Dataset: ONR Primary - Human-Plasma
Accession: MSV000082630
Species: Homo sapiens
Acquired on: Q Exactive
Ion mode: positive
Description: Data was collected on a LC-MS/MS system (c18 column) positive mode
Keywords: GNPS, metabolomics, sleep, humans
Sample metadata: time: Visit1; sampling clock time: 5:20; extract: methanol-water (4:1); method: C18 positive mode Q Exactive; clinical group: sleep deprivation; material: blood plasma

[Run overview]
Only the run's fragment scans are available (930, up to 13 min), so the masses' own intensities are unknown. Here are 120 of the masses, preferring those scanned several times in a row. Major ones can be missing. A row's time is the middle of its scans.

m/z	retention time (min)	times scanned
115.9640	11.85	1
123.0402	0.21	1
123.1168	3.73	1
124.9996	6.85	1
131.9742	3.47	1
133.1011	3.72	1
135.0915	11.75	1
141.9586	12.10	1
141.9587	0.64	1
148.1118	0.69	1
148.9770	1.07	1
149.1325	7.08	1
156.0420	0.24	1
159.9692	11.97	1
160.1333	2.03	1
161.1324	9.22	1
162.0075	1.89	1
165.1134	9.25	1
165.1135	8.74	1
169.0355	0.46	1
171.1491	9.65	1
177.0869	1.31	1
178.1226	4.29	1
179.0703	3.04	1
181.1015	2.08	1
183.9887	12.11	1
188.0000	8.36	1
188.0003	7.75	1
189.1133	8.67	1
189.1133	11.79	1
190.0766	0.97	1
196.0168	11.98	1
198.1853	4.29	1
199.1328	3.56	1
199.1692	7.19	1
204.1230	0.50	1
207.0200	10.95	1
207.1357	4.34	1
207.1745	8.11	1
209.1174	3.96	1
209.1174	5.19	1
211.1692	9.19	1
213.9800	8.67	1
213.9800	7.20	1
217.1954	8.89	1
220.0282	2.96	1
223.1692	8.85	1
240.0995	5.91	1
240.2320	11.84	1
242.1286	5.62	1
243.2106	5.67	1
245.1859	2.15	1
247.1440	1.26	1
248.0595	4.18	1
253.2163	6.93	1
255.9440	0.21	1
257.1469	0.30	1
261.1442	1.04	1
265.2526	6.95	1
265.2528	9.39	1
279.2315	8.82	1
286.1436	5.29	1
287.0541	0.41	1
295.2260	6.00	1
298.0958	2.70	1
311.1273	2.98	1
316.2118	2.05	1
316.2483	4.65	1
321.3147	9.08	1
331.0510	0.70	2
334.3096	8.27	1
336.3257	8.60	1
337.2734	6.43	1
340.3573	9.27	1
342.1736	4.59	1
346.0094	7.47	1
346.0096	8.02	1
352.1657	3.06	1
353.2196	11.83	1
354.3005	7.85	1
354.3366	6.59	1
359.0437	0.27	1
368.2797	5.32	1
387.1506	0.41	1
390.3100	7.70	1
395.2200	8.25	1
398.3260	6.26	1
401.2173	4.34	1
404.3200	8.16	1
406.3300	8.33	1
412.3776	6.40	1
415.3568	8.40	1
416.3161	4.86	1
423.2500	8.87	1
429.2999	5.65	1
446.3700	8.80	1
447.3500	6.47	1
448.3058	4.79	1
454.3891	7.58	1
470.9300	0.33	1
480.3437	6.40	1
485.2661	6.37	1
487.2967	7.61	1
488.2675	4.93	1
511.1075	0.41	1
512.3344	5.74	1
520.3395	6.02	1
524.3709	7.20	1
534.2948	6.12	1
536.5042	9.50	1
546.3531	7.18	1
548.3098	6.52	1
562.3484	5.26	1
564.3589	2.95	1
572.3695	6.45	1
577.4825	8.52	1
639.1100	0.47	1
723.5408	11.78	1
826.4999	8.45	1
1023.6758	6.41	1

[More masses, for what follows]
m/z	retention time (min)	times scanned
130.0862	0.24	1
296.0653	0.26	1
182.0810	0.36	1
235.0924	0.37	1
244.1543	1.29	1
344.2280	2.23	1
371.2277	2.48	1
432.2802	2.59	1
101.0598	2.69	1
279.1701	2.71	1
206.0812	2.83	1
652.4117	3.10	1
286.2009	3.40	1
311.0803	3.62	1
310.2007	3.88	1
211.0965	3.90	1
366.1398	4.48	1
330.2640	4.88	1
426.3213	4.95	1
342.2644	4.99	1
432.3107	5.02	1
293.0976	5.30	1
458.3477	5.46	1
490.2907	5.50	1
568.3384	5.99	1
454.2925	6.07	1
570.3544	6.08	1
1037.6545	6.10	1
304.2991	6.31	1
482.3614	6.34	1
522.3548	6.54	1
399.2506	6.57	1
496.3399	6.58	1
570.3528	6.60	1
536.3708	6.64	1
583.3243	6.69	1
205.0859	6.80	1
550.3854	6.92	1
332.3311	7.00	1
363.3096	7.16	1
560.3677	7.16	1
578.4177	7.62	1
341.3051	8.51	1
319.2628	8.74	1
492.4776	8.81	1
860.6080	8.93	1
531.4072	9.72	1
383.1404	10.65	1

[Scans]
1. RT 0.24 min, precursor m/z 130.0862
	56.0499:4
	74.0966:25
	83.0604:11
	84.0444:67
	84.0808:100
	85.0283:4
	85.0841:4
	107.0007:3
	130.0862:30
Tentatively Pipecolic acid, O=C(O)C1CCCCN1 (C6H11NO2, [M+H]+). (p = 0.68). Class: Carboxylic acids and derivatives.
Peak assignments:
- m/z 130.0862 C6H12NO2+ precursor
- m/z 84.0808 C5H10N+ (loss of CH2O2)
- m/z 84.0444 C4H6NO+ (loss of C2H6O)
- m/z 74.0966 C4H12N+ (loss of C2O2)
Ranked candidates for C6H11NO2 [M+H]+:
- Pipecolic acid, O=C(O)C1CCCCN1, p=0.68
- something else, p=0.32

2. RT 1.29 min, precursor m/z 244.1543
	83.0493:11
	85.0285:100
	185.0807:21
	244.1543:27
Level 3: CAR 5:1 | C12H21NO4 | [M+H]+.
Peak assignments:
- m/z 244.1543 C12H22NO4+ precursor
- m/z 185.0807 C9H13O4+ (loss of C3H9N)
- m/z 85.0285 C4H5O2+
- m/z 83.0493 C5H7O+

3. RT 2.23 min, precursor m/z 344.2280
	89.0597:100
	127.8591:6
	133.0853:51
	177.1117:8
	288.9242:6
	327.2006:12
[M+NH4]+ of C14H30O8: heptaethylene glycol, OCCOCCOCCOCCOCCOCCOCCO. (p = 0.95). Class: Organooxygen compounds.
Peak assignments:
- m/z 327.2006 C14H31O8+ (loss of NH3)
- m/z 177.1117 C8H17O4+ (piece *CCOCCOCCOCCO)
- m/z 133.0853 C6H13O3+ (piece *CCOCCOCCO)
- m/z 89.0597 C4H9O2+ (piece *CCOCCO)
Ranked candidates for C14H30O8 [M+NH4]+:
- heptaethylene glycol, OCCOCCOCCOCCOCCOCCOCCO, p=0.95
- something else, p=0.05

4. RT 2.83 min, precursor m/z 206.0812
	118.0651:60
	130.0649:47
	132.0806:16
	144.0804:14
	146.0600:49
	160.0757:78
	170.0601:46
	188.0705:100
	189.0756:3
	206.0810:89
Putatively Indolelactic acid (C11H11NO3, [M+H]+): O=C(O)C(O)Cc1c[nH]c2ccccc12 Stereochemistry is not determined. Compound class: Indoles and derivatives.
Peak assignments:
- m/z 206.0810 C11H12NO3+ precursor
- m/z 188.0705 C11H10NO2+ (loss of H2O)
- m/z 170.0601 C11H8NO+ (loss of 2 H2O)
- m/z 160.0757 C10H10NO+ (loss of CH2O2)
- m/z 146.0600 C9H8NO+ (loss of C2H4O2)
- m/z 144.0804 C10H10N+ (loss of CH2O3)
- m/z 132.0806 C9H10N+ (piece *Cc1c[nH]c2ccccc12)
- m/z 130.0649 C9H8N+ indolylmethyl (quinolinium)
- m/z 118.0651 C8H8N+ (piece *c1c[nH]c2ccccc12)

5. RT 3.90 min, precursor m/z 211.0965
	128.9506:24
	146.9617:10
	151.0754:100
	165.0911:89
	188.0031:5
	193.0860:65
Tentatively 3-(3,5-dimethoxyphenyl)propanoic acid, COc1cc(CCC(=O)O)cc(OC)c1 or a related isomer (C11H14O4, [M+H]+). (p = 0.50). Class: Phenylpropanoic acids.
Peak assignments:
- m/z 193.0860 C11H13O3+ (loss of H2O)
- m/z 165.0911 C10H13O2+ (loss of CH2O2)
- m/z 151.0754 C9H11O2+ (loss of C2H4O2)
Ranked candidates for C11H14O4 [M+H]+:
- 3-(3,5-dimethoxyphenyl)propanoic acid, COc1cc(CCC(=O)O)cc(OC)c1, p=0.38
- something else, p=0.62

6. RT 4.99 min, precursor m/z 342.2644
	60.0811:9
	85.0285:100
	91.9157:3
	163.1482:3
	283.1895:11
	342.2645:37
Level 3: CAR 12:1 | C19H35NO4 | [M+H]+. Double-bond position and branching are not determined.
Peak assignments:
- m/z 342.2645 C19H36NO4+ precursor
- m/z 283.1895 C16H27O4+ (loss of C3H9N)
- m/z 85.0285 C4H5O2+
- m/z 60.0811 C3H10N+

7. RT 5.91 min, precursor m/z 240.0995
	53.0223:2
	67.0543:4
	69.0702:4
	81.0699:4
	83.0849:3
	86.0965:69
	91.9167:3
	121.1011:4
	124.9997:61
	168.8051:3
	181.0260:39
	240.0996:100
Tentatively C[N+](C)(C)CCOP(=O)(O)OCCC=O or a related isomer (C8H19NO5P, [M]+). (p = 0.50). Class: Organic phosphoric acids and derivatives.
Peak assignments:
- m/z 240.0996 C8H19NO5P+ precursor
- m/z 181.0260 C5H10O5P+ (loss of C3H9N)
- m/z 124.9997 C2H6O4P+
- m/z 86.0965 C5H12N+
- m/z 83.0849 C6H11+
- m/z 81.0699 C6H9+
- m/z 69.0702 C5H9+
- m/z 67.0543 C5H7+

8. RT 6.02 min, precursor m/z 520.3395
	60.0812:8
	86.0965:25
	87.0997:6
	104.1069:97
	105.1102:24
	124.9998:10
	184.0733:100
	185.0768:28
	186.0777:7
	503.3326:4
Level 3: LPC 18:2 | C26H50NO7P | [M+H]+. The chain is known only by its carbons and double bonds.
Peak assignments:
- m/z 184.0733 C5H15NO4P+
- m/z 124.9998 C2H6O4P+
- m/z 104.1069 C5H14NO+
- m/z 86.0965 C5H12N+
- m/z 60.0812 C3H10N+

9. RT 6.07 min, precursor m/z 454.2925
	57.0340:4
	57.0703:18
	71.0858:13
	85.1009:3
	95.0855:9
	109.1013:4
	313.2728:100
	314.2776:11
Lipid: LPE 16:0 (C21H44NO7P, [M+H]+).
Peak assignments:
- m/z 313.2728 C19H37O3+
- m/z 109.1013 C8H13+
- m/z 95.0855 C7H11+
- m/z 71.0858 C5H11+
- m/z 57.0703 C4H9+

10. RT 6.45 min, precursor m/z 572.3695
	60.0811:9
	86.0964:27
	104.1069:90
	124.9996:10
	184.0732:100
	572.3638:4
Fragments are those of a lysophosphatidylcholine. Mass fits LPC 22:4, C30H54NO7P, as [M+H]+. The chain is known only by its carbons and double bonds.
Peak assignments:
- m/z 184.0732 C5H15NO4P+
- m/z 124.9996 C2H6O4P+
- m/z 104.1069 C5H14NO+
- m/z 86.0964 C5H12N+
- m/z 60.0811 C3H10N+

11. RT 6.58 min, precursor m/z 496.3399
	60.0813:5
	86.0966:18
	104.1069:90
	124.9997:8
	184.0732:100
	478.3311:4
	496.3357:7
[M+H]+ of LPC 16:0, C24H50NO7P (rule-based lipid annotation). The spectrum gives chain length, not branching or attachment site.
Peak assignments:
- m/z 496.3357 C24H51NO7P+ precursor
- m/z 184.0732 C5H15NO4P+
- m/z 124.9997 C2H6O4P+
- m/z 104.1069 C5H14NO+
- m/z 86.0966 C5H12N+
- m/z 60.0813 C3H10N+

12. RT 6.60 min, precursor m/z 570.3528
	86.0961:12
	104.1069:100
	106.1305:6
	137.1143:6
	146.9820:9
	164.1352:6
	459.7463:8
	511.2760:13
Tentatively the lipid LPC 20:2 (C28H54NO7P, [M+Na]+). (p = 0.52).
Peak assignments:
- m/z 146.9820 C2H5NaO4P+
- m/z 104.1069 C5H14NO+
- m/z 86.0961 C5H12N+

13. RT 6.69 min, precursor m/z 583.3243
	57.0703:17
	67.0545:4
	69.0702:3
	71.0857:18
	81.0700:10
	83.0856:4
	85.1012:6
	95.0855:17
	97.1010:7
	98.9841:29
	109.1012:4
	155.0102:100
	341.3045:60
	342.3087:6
Likely the lipid LPI 18:0 (C27H53O12P, [M+H-H2O]+). (p = 0.82).
Peak assignments:
- m/z 341.3045 C21H41O3+
- m/z 155.0102 C3H8O5P+
- m/z 98.9841 H4O4P+
- m/z 97.1010 C7H13+
- m/z 95.0855 C7H11+
- m/z 85.1012 C6H13+
- m/z 81.0700 C6H9+
- m/z 71.0857 C5H11+
- m/z 67.0545 C5H7+
- m/z 57.0703 C4H9+

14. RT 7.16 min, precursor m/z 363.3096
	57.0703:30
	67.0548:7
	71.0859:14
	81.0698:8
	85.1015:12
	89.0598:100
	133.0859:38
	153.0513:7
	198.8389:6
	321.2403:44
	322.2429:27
Tentatively 3,6,9,12-Tetraoxatetracosan-1-ol, CCCCCCCCCCCCOCCOCCOCCOCCO or a related isomer (C20H42O5, [M+H]+). (p = 0.56). Class: Organooxygen compounds.
Peak assignments:
- m/z 85.1015 C6H13+
- m/z 81.0698 C6H9+
- m/z 71.0859 C5H11+
- m/z 67.0548 C5H7+
- m/z 57.0703 C4H9+

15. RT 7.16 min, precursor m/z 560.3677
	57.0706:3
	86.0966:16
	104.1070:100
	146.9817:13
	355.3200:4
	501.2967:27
Tentatively the lipid LPC 19:0 (C27H56NO7P, [M+Na]+). (p = 0.50).
Peak assignments:
- m/z 501.2967 C24H47NaO7P+ (loss of C3H9N)
- m/z 355.3200 C22H43O3+
- m/z 146.9817 C2H5NaO4P+
- m/z 104.1070 C5H14NO+
- m/z 86.0966 C5H12N+

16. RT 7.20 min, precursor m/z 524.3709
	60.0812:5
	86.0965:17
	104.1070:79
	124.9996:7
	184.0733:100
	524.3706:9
[M+H]+ of LPC 18:0, C26H54NO7P (rule-based lipid annotation). Branching and the place of the chain on the backbone are not determined.
Peak assignments:
- m/z 524.3706 C26H55NO7P+ precursor
- m/z 184.0733 C5H15NO4P+
- m/z 124.9996 C2H6O4P+
- m/z 104.1070 C5H14NO+
- m/z 86.0965 C5H12N+
- m/z 60.0812 C3H10N+

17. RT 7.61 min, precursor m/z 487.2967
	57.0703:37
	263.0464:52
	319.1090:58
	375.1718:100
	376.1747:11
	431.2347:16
Tentatively CC(C)(C)c1cc2c(c(C(C)(C)C)c1)OP(=O)(O)Oc1c(cc(C(C)(C)C)cc1C(C)(C)C)C2 (C29H43O4P, [M+H]+). (p = 0.53). Class: Organic phosphoric acids and derivatives.
Peak assignments:
- m/z 431.2347 C25H36O4P+ (loss of C4H8)
- m/z 375.1718 C21H28O4P+
- m/z 319.1090 C17H20O4P+
- m/z 263.0464 C13H12O4P+
- m/z 57.0703 C4H9+
Ranked candidates for C29H43O4P [M+H]+:
- CC(C)(C)c1cc2c(c(C(C)(C)C)c1)OP(=O)(O)Oc1c(cc(C(C)(C)C)cc1C(C)(C)C)C2, p=0.53
- CC(C)(C)c1ccc2c(C(C)(C)C)c1Cc1c(C(C)(C)C)ccc(c1C(C)(C)C)OP(=O)(O)O2, p=0.04
- COP1(=O)Oc2c(cc(C(C)(C)C)cc2C(C)(C)C)-c2cc(C(C)(C)C)cc(C(C)(C)C)c2O1, p=0.04
- CC(C)(C)c1cc2c(c(C(C)(C)C)c1)Cc1c(cc(C(C)(C)C)cc1C(C)(C)C)OP(=O)(O)O2, p=0.04
- something else, p=0.35

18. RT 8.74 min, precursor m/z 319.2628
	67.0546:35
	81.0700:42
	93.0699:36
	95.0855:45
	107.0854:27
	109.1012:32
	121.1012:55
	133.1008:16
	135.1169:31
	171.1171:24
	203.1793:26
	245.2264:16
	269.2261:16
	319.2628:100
Tentatively the lipid FA 20:3;O methyl ester (C21H36O3, [M+H-H2O]+). (p = 0.73).
Peak assignments:
- m/z 319.2628 C21H35O2+ precursor
- m/z 269.2261 C20H29+
- m/z 245.2264 C18H29+ (loss of C3H6O2)
- m/z 203.1793 C15H23+
- m/z 171.1171 C13H15+
- m/z 135.1169 C10H15+
- m/z 133.1008 C10H13+
- m/z 121.1012 C9H13+
- m/z 109.1012 C8H13+
- m/z 107.0854 C8H11+
- m/z 95.0855 C7H11+
- m/z 93.0699 C7H9+
- m/z 81.0700 C6H9+
- m/z 67.0546 C5H7+

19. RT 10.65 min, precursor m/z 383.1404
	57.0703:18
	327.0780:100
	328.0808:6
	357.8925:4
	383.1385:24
Tentatively (2-tert-butylphenyl) diphenyl phosphate, CC(C)(C)c1ccccc1OP(=O)(Oc1ccccc1)Oc1ccccc1 or a related isomer (C22H23O4P, [M+H]+). (p = 0.51).
Peak assignments:
- m/z 383.1385 C22H24O4P+ precursor
- m/z 327.0780 C18H16O4P+ (loss of C4H8)
- m/z 57.0703 C4H9+
Ranked candidates for C22H23O4P [M+H]+:
- (2-tert-butylphenyl) diphenyl phosphate, CC(C)(C)c1ccccc1OP(=O)(Oc1ccccc1)Oc1ccccc1, p=0.31
- (4-tert-butylphenyl) diphenyl phosphate, CC(C)(C)c1ccc(OP(=O)(Oc2ccccc2)Oc2ccccc2)cc1, p=0.22
- something else, p=0.47

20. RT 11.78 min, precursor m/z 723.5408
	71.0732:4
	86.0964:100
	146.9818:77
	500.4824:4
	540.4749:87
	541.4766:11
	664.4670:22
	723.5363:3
Lipid SM 34:2;O2 (C39H77N2O6P, [M+Na]+); chains and positions are not fixed. (p = 0.97).
Peak assignments:
- m/z 723.5363 C39H77N2NaO6P+ precursor
- m/z 664.4670 C36H68NNaO6P+ (loss of C3H9N)
- m/z 540.4749 C34H63NNaO2+
- m/z 500.4824 C34H62NO+
- m/z 146.9818 C2H5NaO4P+
- m/z 86.0964 C5H12N+

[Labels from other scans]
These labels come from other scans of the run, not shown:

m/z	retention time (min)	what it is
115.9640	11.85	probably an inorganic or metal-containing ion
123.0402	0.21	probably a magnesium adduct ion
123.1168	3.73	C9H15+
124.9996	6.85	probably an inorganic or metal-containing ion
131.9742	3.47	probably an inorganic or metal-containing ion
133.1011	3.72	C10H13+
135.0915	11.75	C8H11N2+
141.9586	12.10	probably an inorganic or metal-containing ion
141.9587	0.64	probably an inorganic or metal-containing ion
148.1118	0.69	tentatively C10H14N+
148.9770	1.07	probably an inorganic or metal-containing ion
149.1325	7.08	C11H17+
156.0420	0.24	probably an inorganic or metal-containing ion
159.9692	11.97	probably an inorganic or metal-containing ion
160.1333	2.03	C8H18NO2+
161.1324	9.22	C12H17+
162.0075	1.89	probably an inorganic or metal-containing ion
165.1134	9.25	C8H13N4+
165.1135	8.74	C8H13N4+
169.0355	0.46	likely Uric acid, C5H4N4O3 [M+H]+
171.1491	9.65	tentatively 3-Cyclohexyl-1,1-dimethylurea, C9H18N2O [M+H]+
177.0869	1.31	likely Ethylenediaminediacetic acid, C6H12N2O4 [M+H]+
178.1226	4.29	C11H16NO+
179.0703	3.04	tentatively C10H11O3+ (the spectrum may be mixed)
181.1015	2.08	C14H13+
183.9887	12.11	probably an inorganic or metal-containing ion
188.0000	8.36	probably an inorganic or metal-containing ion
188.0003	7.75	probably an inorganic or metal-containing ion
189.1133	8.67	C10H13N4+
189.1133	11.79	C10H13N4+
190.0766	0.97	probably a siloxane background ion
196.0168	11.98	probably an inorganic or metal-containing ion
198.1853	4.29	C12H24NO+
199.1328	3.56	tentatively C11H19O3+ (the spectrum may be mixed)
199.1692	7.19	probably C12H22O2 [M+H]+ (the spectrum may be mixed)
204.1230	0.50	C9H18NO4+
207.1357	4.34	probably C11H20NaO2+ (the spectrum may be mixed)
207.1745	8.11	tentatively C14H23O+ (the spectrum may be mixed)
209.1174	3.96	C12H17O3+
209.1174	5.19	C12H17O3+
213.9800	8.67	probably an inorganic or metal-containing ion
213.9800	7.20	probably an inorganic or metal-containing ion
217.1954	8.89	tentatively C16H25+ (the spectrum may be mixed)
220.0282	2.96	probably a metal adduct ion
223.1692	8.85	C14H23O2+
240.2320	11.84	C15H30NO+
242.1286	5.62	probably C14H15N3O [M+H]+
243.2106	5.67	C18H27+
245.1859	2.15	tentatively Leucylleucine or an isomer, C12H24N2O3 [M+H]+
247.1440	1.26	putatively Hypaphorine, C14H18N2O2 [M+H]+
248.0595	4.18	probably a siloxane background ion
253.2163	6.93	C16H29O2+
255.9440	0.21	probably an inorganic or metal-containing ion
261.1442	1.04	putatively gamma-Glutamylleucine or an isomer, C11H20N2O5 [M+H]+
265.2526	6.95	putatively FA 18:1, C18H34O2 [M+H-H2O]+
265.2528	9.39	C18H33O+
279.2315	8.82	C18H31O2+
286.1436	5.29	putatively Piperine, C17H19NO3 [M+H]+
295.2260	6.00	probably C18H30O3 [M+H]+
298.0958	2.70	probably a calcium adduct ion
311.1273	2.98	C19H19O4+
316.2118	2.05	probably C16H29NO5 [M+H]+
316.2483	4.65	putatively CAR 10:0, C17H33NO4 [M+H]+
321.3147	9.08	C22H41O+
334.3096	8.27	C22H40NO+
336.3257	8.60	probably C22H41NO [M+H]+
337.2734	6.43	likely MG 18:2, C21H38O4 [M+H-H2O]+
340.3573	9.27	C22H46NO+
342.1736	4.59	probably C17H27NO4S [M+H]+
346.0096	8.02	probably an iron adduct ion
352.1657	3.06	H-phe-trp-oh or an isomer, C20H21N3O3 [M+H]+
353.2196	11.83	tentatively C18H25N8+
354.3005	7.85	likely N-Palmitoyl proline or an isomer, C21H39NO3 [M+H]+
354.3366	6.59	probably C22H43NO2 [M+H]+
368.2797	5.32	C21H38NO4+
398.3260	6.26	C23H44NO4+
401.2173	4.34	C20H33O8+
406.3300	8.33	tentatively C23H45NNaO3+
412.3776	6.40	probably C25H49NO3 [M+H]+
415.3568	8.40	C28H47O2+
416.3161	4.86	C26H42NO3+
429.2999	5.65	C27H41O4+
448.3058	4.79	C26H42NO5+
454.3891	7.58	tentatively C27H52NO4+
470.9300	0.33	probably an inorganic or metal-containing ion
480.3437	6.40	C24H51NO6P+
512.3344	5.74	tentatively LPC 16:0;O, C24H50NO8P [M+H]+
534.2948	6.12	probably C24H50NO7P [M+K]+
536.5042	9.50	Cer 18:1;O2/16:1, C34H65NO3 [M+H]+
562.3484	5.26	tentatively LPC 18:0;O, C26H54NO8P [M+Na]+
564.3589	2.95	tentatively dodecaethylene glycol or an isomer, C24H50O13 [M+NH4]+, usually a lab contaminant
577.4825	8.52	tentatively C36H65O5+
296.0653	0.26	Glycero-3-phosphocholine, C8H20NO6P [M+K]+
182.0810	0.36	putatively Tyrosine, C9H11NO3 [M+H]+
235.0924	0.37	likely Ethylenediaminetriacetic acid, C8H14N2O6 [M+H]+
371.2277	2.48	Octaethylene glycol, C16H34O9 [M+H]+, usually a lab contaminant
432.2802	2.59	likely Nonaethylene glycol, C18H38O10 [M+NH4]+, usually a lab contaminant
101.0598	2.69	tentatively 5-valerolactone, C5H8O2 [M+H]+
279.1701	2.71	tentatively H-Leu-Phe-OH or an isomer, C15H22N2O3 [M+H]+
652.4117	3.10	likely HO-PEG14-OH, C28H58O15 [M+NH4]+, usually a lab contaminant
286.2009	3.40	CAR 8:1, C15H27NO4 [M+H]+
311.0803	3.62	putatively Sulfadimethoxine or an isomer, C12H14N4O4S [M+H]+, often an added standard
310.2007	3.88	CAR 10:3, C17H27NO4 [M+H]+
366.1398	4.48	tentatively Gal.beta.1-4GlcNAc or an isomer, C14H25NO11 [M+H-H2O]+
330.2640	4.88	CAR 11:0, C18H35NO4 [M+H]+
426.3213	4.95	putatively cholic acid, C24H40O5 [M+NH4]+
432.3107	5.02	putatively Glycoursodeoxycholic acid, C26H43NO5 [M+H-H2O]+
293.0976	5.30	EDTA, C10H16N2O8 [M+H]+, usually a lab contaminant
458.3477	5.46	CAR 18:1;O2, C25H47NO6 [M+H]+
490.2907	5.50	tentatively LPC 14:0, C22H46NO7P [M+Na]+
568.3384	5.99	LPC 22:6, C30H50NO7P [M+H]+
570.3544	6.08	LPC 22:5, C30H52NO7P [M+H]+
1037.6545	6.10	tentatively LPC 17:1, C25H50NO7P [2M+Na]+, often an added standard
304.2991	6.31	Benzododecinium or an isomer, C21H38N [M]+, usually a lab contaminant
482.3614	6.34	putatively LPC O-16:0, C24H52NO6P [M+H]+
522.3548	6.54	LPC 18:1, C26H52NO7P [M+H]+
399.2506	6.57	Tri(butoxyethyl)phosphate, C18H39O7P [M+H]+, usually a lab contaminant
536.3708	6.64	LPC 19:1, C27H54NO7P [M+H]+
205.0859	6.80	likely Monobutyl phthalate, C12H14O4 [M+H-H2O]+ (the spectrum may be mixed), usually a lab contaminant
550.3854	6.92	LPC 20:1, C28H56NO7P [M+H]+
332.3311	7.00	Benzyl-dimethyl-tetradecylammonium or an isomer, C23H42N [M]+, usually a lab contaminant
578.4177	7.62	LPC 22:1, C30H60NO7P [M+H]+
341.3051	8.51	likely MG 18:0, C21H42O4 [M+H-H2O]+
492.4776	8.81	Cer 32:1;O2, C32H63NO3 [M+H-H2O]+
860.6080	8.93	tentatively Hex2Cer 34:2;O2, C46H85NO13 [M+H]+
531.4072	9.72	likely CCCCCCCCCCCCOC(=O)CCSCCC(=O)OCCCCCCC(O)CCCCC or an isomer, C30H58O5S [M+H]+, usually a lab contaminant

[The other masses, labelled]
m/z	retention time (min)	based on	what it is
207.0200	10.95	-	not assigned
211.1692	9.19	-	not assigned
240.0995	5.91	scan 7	tentatively C[N+](C)(C)CCOP(=O)(O)OCCC=O or an isomer, C8H19NO5P [M]+
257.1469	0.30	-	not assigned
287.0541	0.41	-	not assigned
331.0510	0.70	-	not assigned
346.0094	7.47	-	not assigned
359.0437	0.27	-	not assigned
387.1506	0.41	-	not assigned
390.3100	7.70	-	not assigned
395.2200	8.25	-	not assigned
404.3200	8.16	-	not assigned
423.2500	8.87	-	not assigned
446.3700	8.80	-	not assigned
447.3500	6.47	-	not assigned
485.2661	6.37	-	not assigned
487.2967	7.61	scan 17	tentatively CC(C)(C)c1cc2c(c(C(C)(C)C)c1)OP(=O)(O)Oc1c(cc(C(C)(C)C)cc1C(C)(C)C)C2, C29H43O4P [M+H]+, usually a lab contaminant
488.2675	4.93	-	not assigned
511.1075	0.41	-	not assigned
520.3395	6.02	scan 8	LPC 18:2, C26H50NO7P [M+H]+
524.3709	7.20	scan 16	LPC 18:0, C26H54NO7P [M+H]+
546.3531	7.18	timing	probably [M+Na]+ of the molecule that gives 524.3709 (LPC 18:0)
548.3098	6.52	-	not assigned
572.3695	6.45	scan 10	LPC 22:4, C30H54NO7P [M+H]+
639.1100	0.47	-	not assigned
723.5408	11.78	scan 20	SM 34:2;O2, C39H77N2O6P [M+Na]+
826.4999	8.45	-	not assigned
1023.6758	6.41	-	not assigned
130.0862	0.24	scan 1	tentatively Pipecolic acid, C6H11NO2 [M+H]+
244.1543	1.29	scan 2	CAR 5:1, C12H21NO4 [M+H]+
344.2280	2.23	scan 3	heptaethylene glycol, C14H30O8 [M+NH4]+, usually a lab contaminant
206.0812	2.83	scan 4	putatively Indolelactic acid, C11H11NO3 [M+H]+
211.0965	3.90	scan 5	tentatively 3-(3,5-dimethoxyphenyl)propanoic acid or an isomer, C11H14O4 [M+H]+
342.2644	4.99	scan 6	CAR 12:1, C19H35NO4 [M+H]+
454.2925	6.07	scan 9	LPE 16:0, C21H44NO7P [M+H]+
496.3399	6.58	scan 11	LPC 16:0, C24H50NO7P [M+H]+
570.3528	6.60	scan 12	tentatively LPC 20:2, C28H54NO7P [M+Na]+
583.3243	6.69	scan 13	likely LPI 18:0, C27H53O12P [M+H-H2O]+
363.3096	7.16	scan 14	tentatively 3,6,9,12-Tetraoxatetracosan-1-ol or an isomer, C20H42O5 [M+H]+, usually a lab contaminant
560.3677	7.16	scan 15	tentatively LPC 19:0, C27H56NO7P [M+Na]+
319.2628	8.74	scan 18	tentatively FA 20:3;O methyl ester, C21H36O3 [M+H-H2O]+
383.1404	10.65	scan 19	tentatively (2-tert-butylphenyl) diphenyl phosphate or an isomer, C22H23O4P [M+H]+, usually a lab contaminant

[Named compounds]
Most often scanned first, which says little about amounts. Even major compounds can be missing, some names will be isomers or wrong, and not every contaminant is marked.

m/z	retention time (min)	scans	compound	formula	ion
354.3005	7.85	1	likely N-Palmitoyl proline or an isomer	C21H39NO3	[M+H]+
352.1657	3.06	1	H-phe-trp-oh or an isomer	C20H21N3O3	[M+H]+
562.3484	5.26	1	tentatively LPC 18:0;O	C26H54NO8P	[M+Na]+
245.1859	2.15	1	tentatively Leucylleucine or an isomer	C12H24N2O3	[M+H]+
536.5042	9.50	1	Cer 18:1;O2/16:1	C34H65NO3	[M+H]+
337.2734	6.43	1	likely MG 18:2	C21H38O4	[M+H-H2O]+
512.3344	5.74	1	tentatively LPC 16:0;O	C24H50NO8P	[M+H]+
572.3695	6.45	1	LPC 22:4	C30H54NO7P	[M+H]+
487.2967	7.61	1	tentatively CC(C)(C)c1cc2c(c(C(C)(C)C)c1)OP(=O)(O)Oc1c(cc(C(C)(C)C)cc1C(C)(C)C)C2, usually a lab contaminant	C29H43O4P	[M+H]+
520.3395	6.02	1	LPC 18:2	C26H50NO7P	[M+H]+
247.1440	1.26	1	putatively Hypaphorine	C14H18N2O2	[M+H]+
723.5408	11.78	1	SM 34:2;O2	C39H77N2O6P	[M+Na]+
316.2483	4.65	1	putatively CAR 10:0	C17H33NO4	[M+H]+
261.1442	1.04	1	putatively gamma-Glutamylleucine or an isomer	C11H20N2O5	[M+H]+
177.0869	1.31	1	likely Ethylenediaminediacetic acid	C6H12N2O4	[M+H]+
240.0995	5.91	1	tentatively C[N+](C)(C)CCOP(=O)(O)OCCC=O or an isomer	C8H19NO5P	[M]+
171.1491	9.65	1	tentatively 3-Cyclohexyl-1,1-dimethylurea	C9H18N2O	[M+H]+
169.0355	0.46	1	likely Uric acid	C5H4N4O3	[M+H]+
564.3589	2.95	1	tentatively dodecaethylene glycol or an isomer, usually a lab contaminant	C24H50O13	[M+NH4]+
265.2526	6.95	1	putatively FA 18:1	C18H34O2	[M+H-H2O]+
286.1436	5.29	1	putatively Piperine	C17H19NO3	[M+H]+
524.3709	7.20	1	LPC 18:0	C26H54NO7P	[M+H]+
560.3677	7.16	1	tentatively LPC 19:0	C27H56NO7P	[M+Na]+
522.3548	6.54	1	LPC 18:1	C26H52NO7P	[M+H]+
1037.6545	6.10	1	tentatively LPC 17:1, often an added standard	C25H50NO7P	[2M+Na]+
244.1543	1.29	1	CAR 5:1	C12H21NO4	[M+H]+
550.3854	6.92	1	LPC 20:1	C28H56NO7P	[M+H]+
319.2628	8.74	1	tentatively FA 20:3;O methyl ester	C21H36O3	[M+H-H2O]+
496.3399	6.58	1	LPC 16:0	C24H50NO7P	[M+H]+
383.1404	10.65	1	tentatively (2-tert-butylphenyl) diphenyl phosphate or an isomer, usually a lab contaminant	C22H23O4P	[M+H]+
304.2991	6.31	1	Benzododecinium or an isomer, usually a lab contaminant	C21H38N	[M]+
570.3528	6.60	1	tentatively LPC 20:2	C28H54NO7P	[M+Na]+
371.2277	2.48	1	Octaethylene glycol, usually a lab contaminant	C16H34O9	[M+H]+
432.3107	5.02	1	putatively Glycoursodeoxycholic acid	C26H43NO5	[M+H-H2O]+
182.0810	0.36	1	putatively Tyrosine	C9H11NO3	[M+H]+
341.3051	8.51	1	likely MG 18:0	C21H42O4	[M+H-H2O]+
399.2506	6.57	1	Tri(butoxyethyl)phosphate, usually a lab contaminant	C18H39O7P	[M+H]+
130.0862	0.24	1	tentatively Pipecolic acid	C6H11NO2	[M+H]+
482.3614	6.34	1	putatively LPC O-16:0	C24H52NO6P	[M+H]+
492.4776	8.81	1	Cer 32:1;O2	C32H63NO3	[M+H-H2O]+
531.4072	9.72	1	likely CCCCCCCCCCCCOC(=O)CCSCCC(=O)OCCCCCCC(O)CCCCC or an isomer, usually a lab contaminant	C30H58O5S	[M+H]+
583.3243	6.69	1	likely LPI 18:0	C27H53O12P	[M+H-H2O]+
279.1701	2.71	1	tentatively H-Leu-Phe-OH or an isomer	C15H22N2O3	[M+H]+
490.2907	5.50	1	tentatively LPC 14:0	C22H46NO7P	[M+Na]+
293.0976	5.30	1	EDTA, usually a lab contaminant	C10H16N2O8	[M+H]+
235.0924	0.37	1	likely Ethylenediaminetriacetic acid	C8H14N2O6	[M+H]+
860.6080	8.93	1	tentatively Hex2Cer 34:2;O2	C46H85NO13	[M+H]+
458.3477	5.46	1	CAR 18:1;O2	C25H47NO6	[M+H]+
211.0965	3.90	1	tentatively 3-(3,5-dimethoxyphenyl)propanoic acid or an isomer	C11H14O4	[M+H]+
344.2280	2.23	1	heptaethylene glycol, usually a lab contaminant	C14H30O8	[M+NH4]+
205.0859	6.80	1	likely Monobutyl phthalate (the spectrum may be mixed), usually a lab contaminant	C12H14O4	[M+H-H2O]+
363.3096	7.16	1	tentatively 3,6,9,12-Tetraoxatetracosan-1-ol or an isomer, usually a lab contaminant	C20H42O5	[M+H]+
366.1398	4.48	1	tentatively Gal.beta.1-4GlcNAc or an isomer	C14H25NO11	[M+H-H2O]+
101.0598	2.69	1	tentatively 5-valerolactone	C5H8O2	[M+H]+
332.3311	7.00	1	Benzyl-dimethyl-tetradecylammonium or an isomer, usually a lab contaminant	C23H42N	[M]+
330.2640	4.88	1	CAR 11:0	C18H35NO4	[M+H]+
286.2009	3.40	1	CAR 8:1	C15H27NO4	[M+H]+
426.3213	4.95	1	putatively cholic acid	C24H40O5	[M+NH4]+
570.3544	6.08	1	LPC 22:5	C30H52NO7P	[M+H]+
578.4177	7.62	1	LPC 22:1	C30H60NO7P	[M+H]+
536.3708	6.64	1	LPC 19:1	C27H54NO7P	[M+H]+
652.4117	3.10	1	likely HO-PEG14-OH, usually a lab contaminant	C28H58O15	[M+NH4]+
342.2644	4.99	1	CAR 12:1	C19H35NO4	[M+H]+
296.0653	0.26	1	Glycero-3-phosphocholine	C8H20NO6P	[M+K]+
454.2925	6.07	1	LPE 16:0	C21H44NO7P	[M+H]+
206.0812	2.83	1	putatively Indolelactic acid	C11H11NO3	[M+H]+
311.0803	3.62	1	putatively Sulfadimethoxine or an isomer, often an added standard	C12H14N4O4S	[M+H]+
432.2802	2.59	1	likely Nonaethylene glycol, usually a lab contaminant	C18H38O10	[M+NH4]+
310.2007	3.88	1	CAR 10:3	C17H27NO4	[M+H]+
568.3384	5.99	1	LPC 22:6	C30H50NO7P	[M+H]+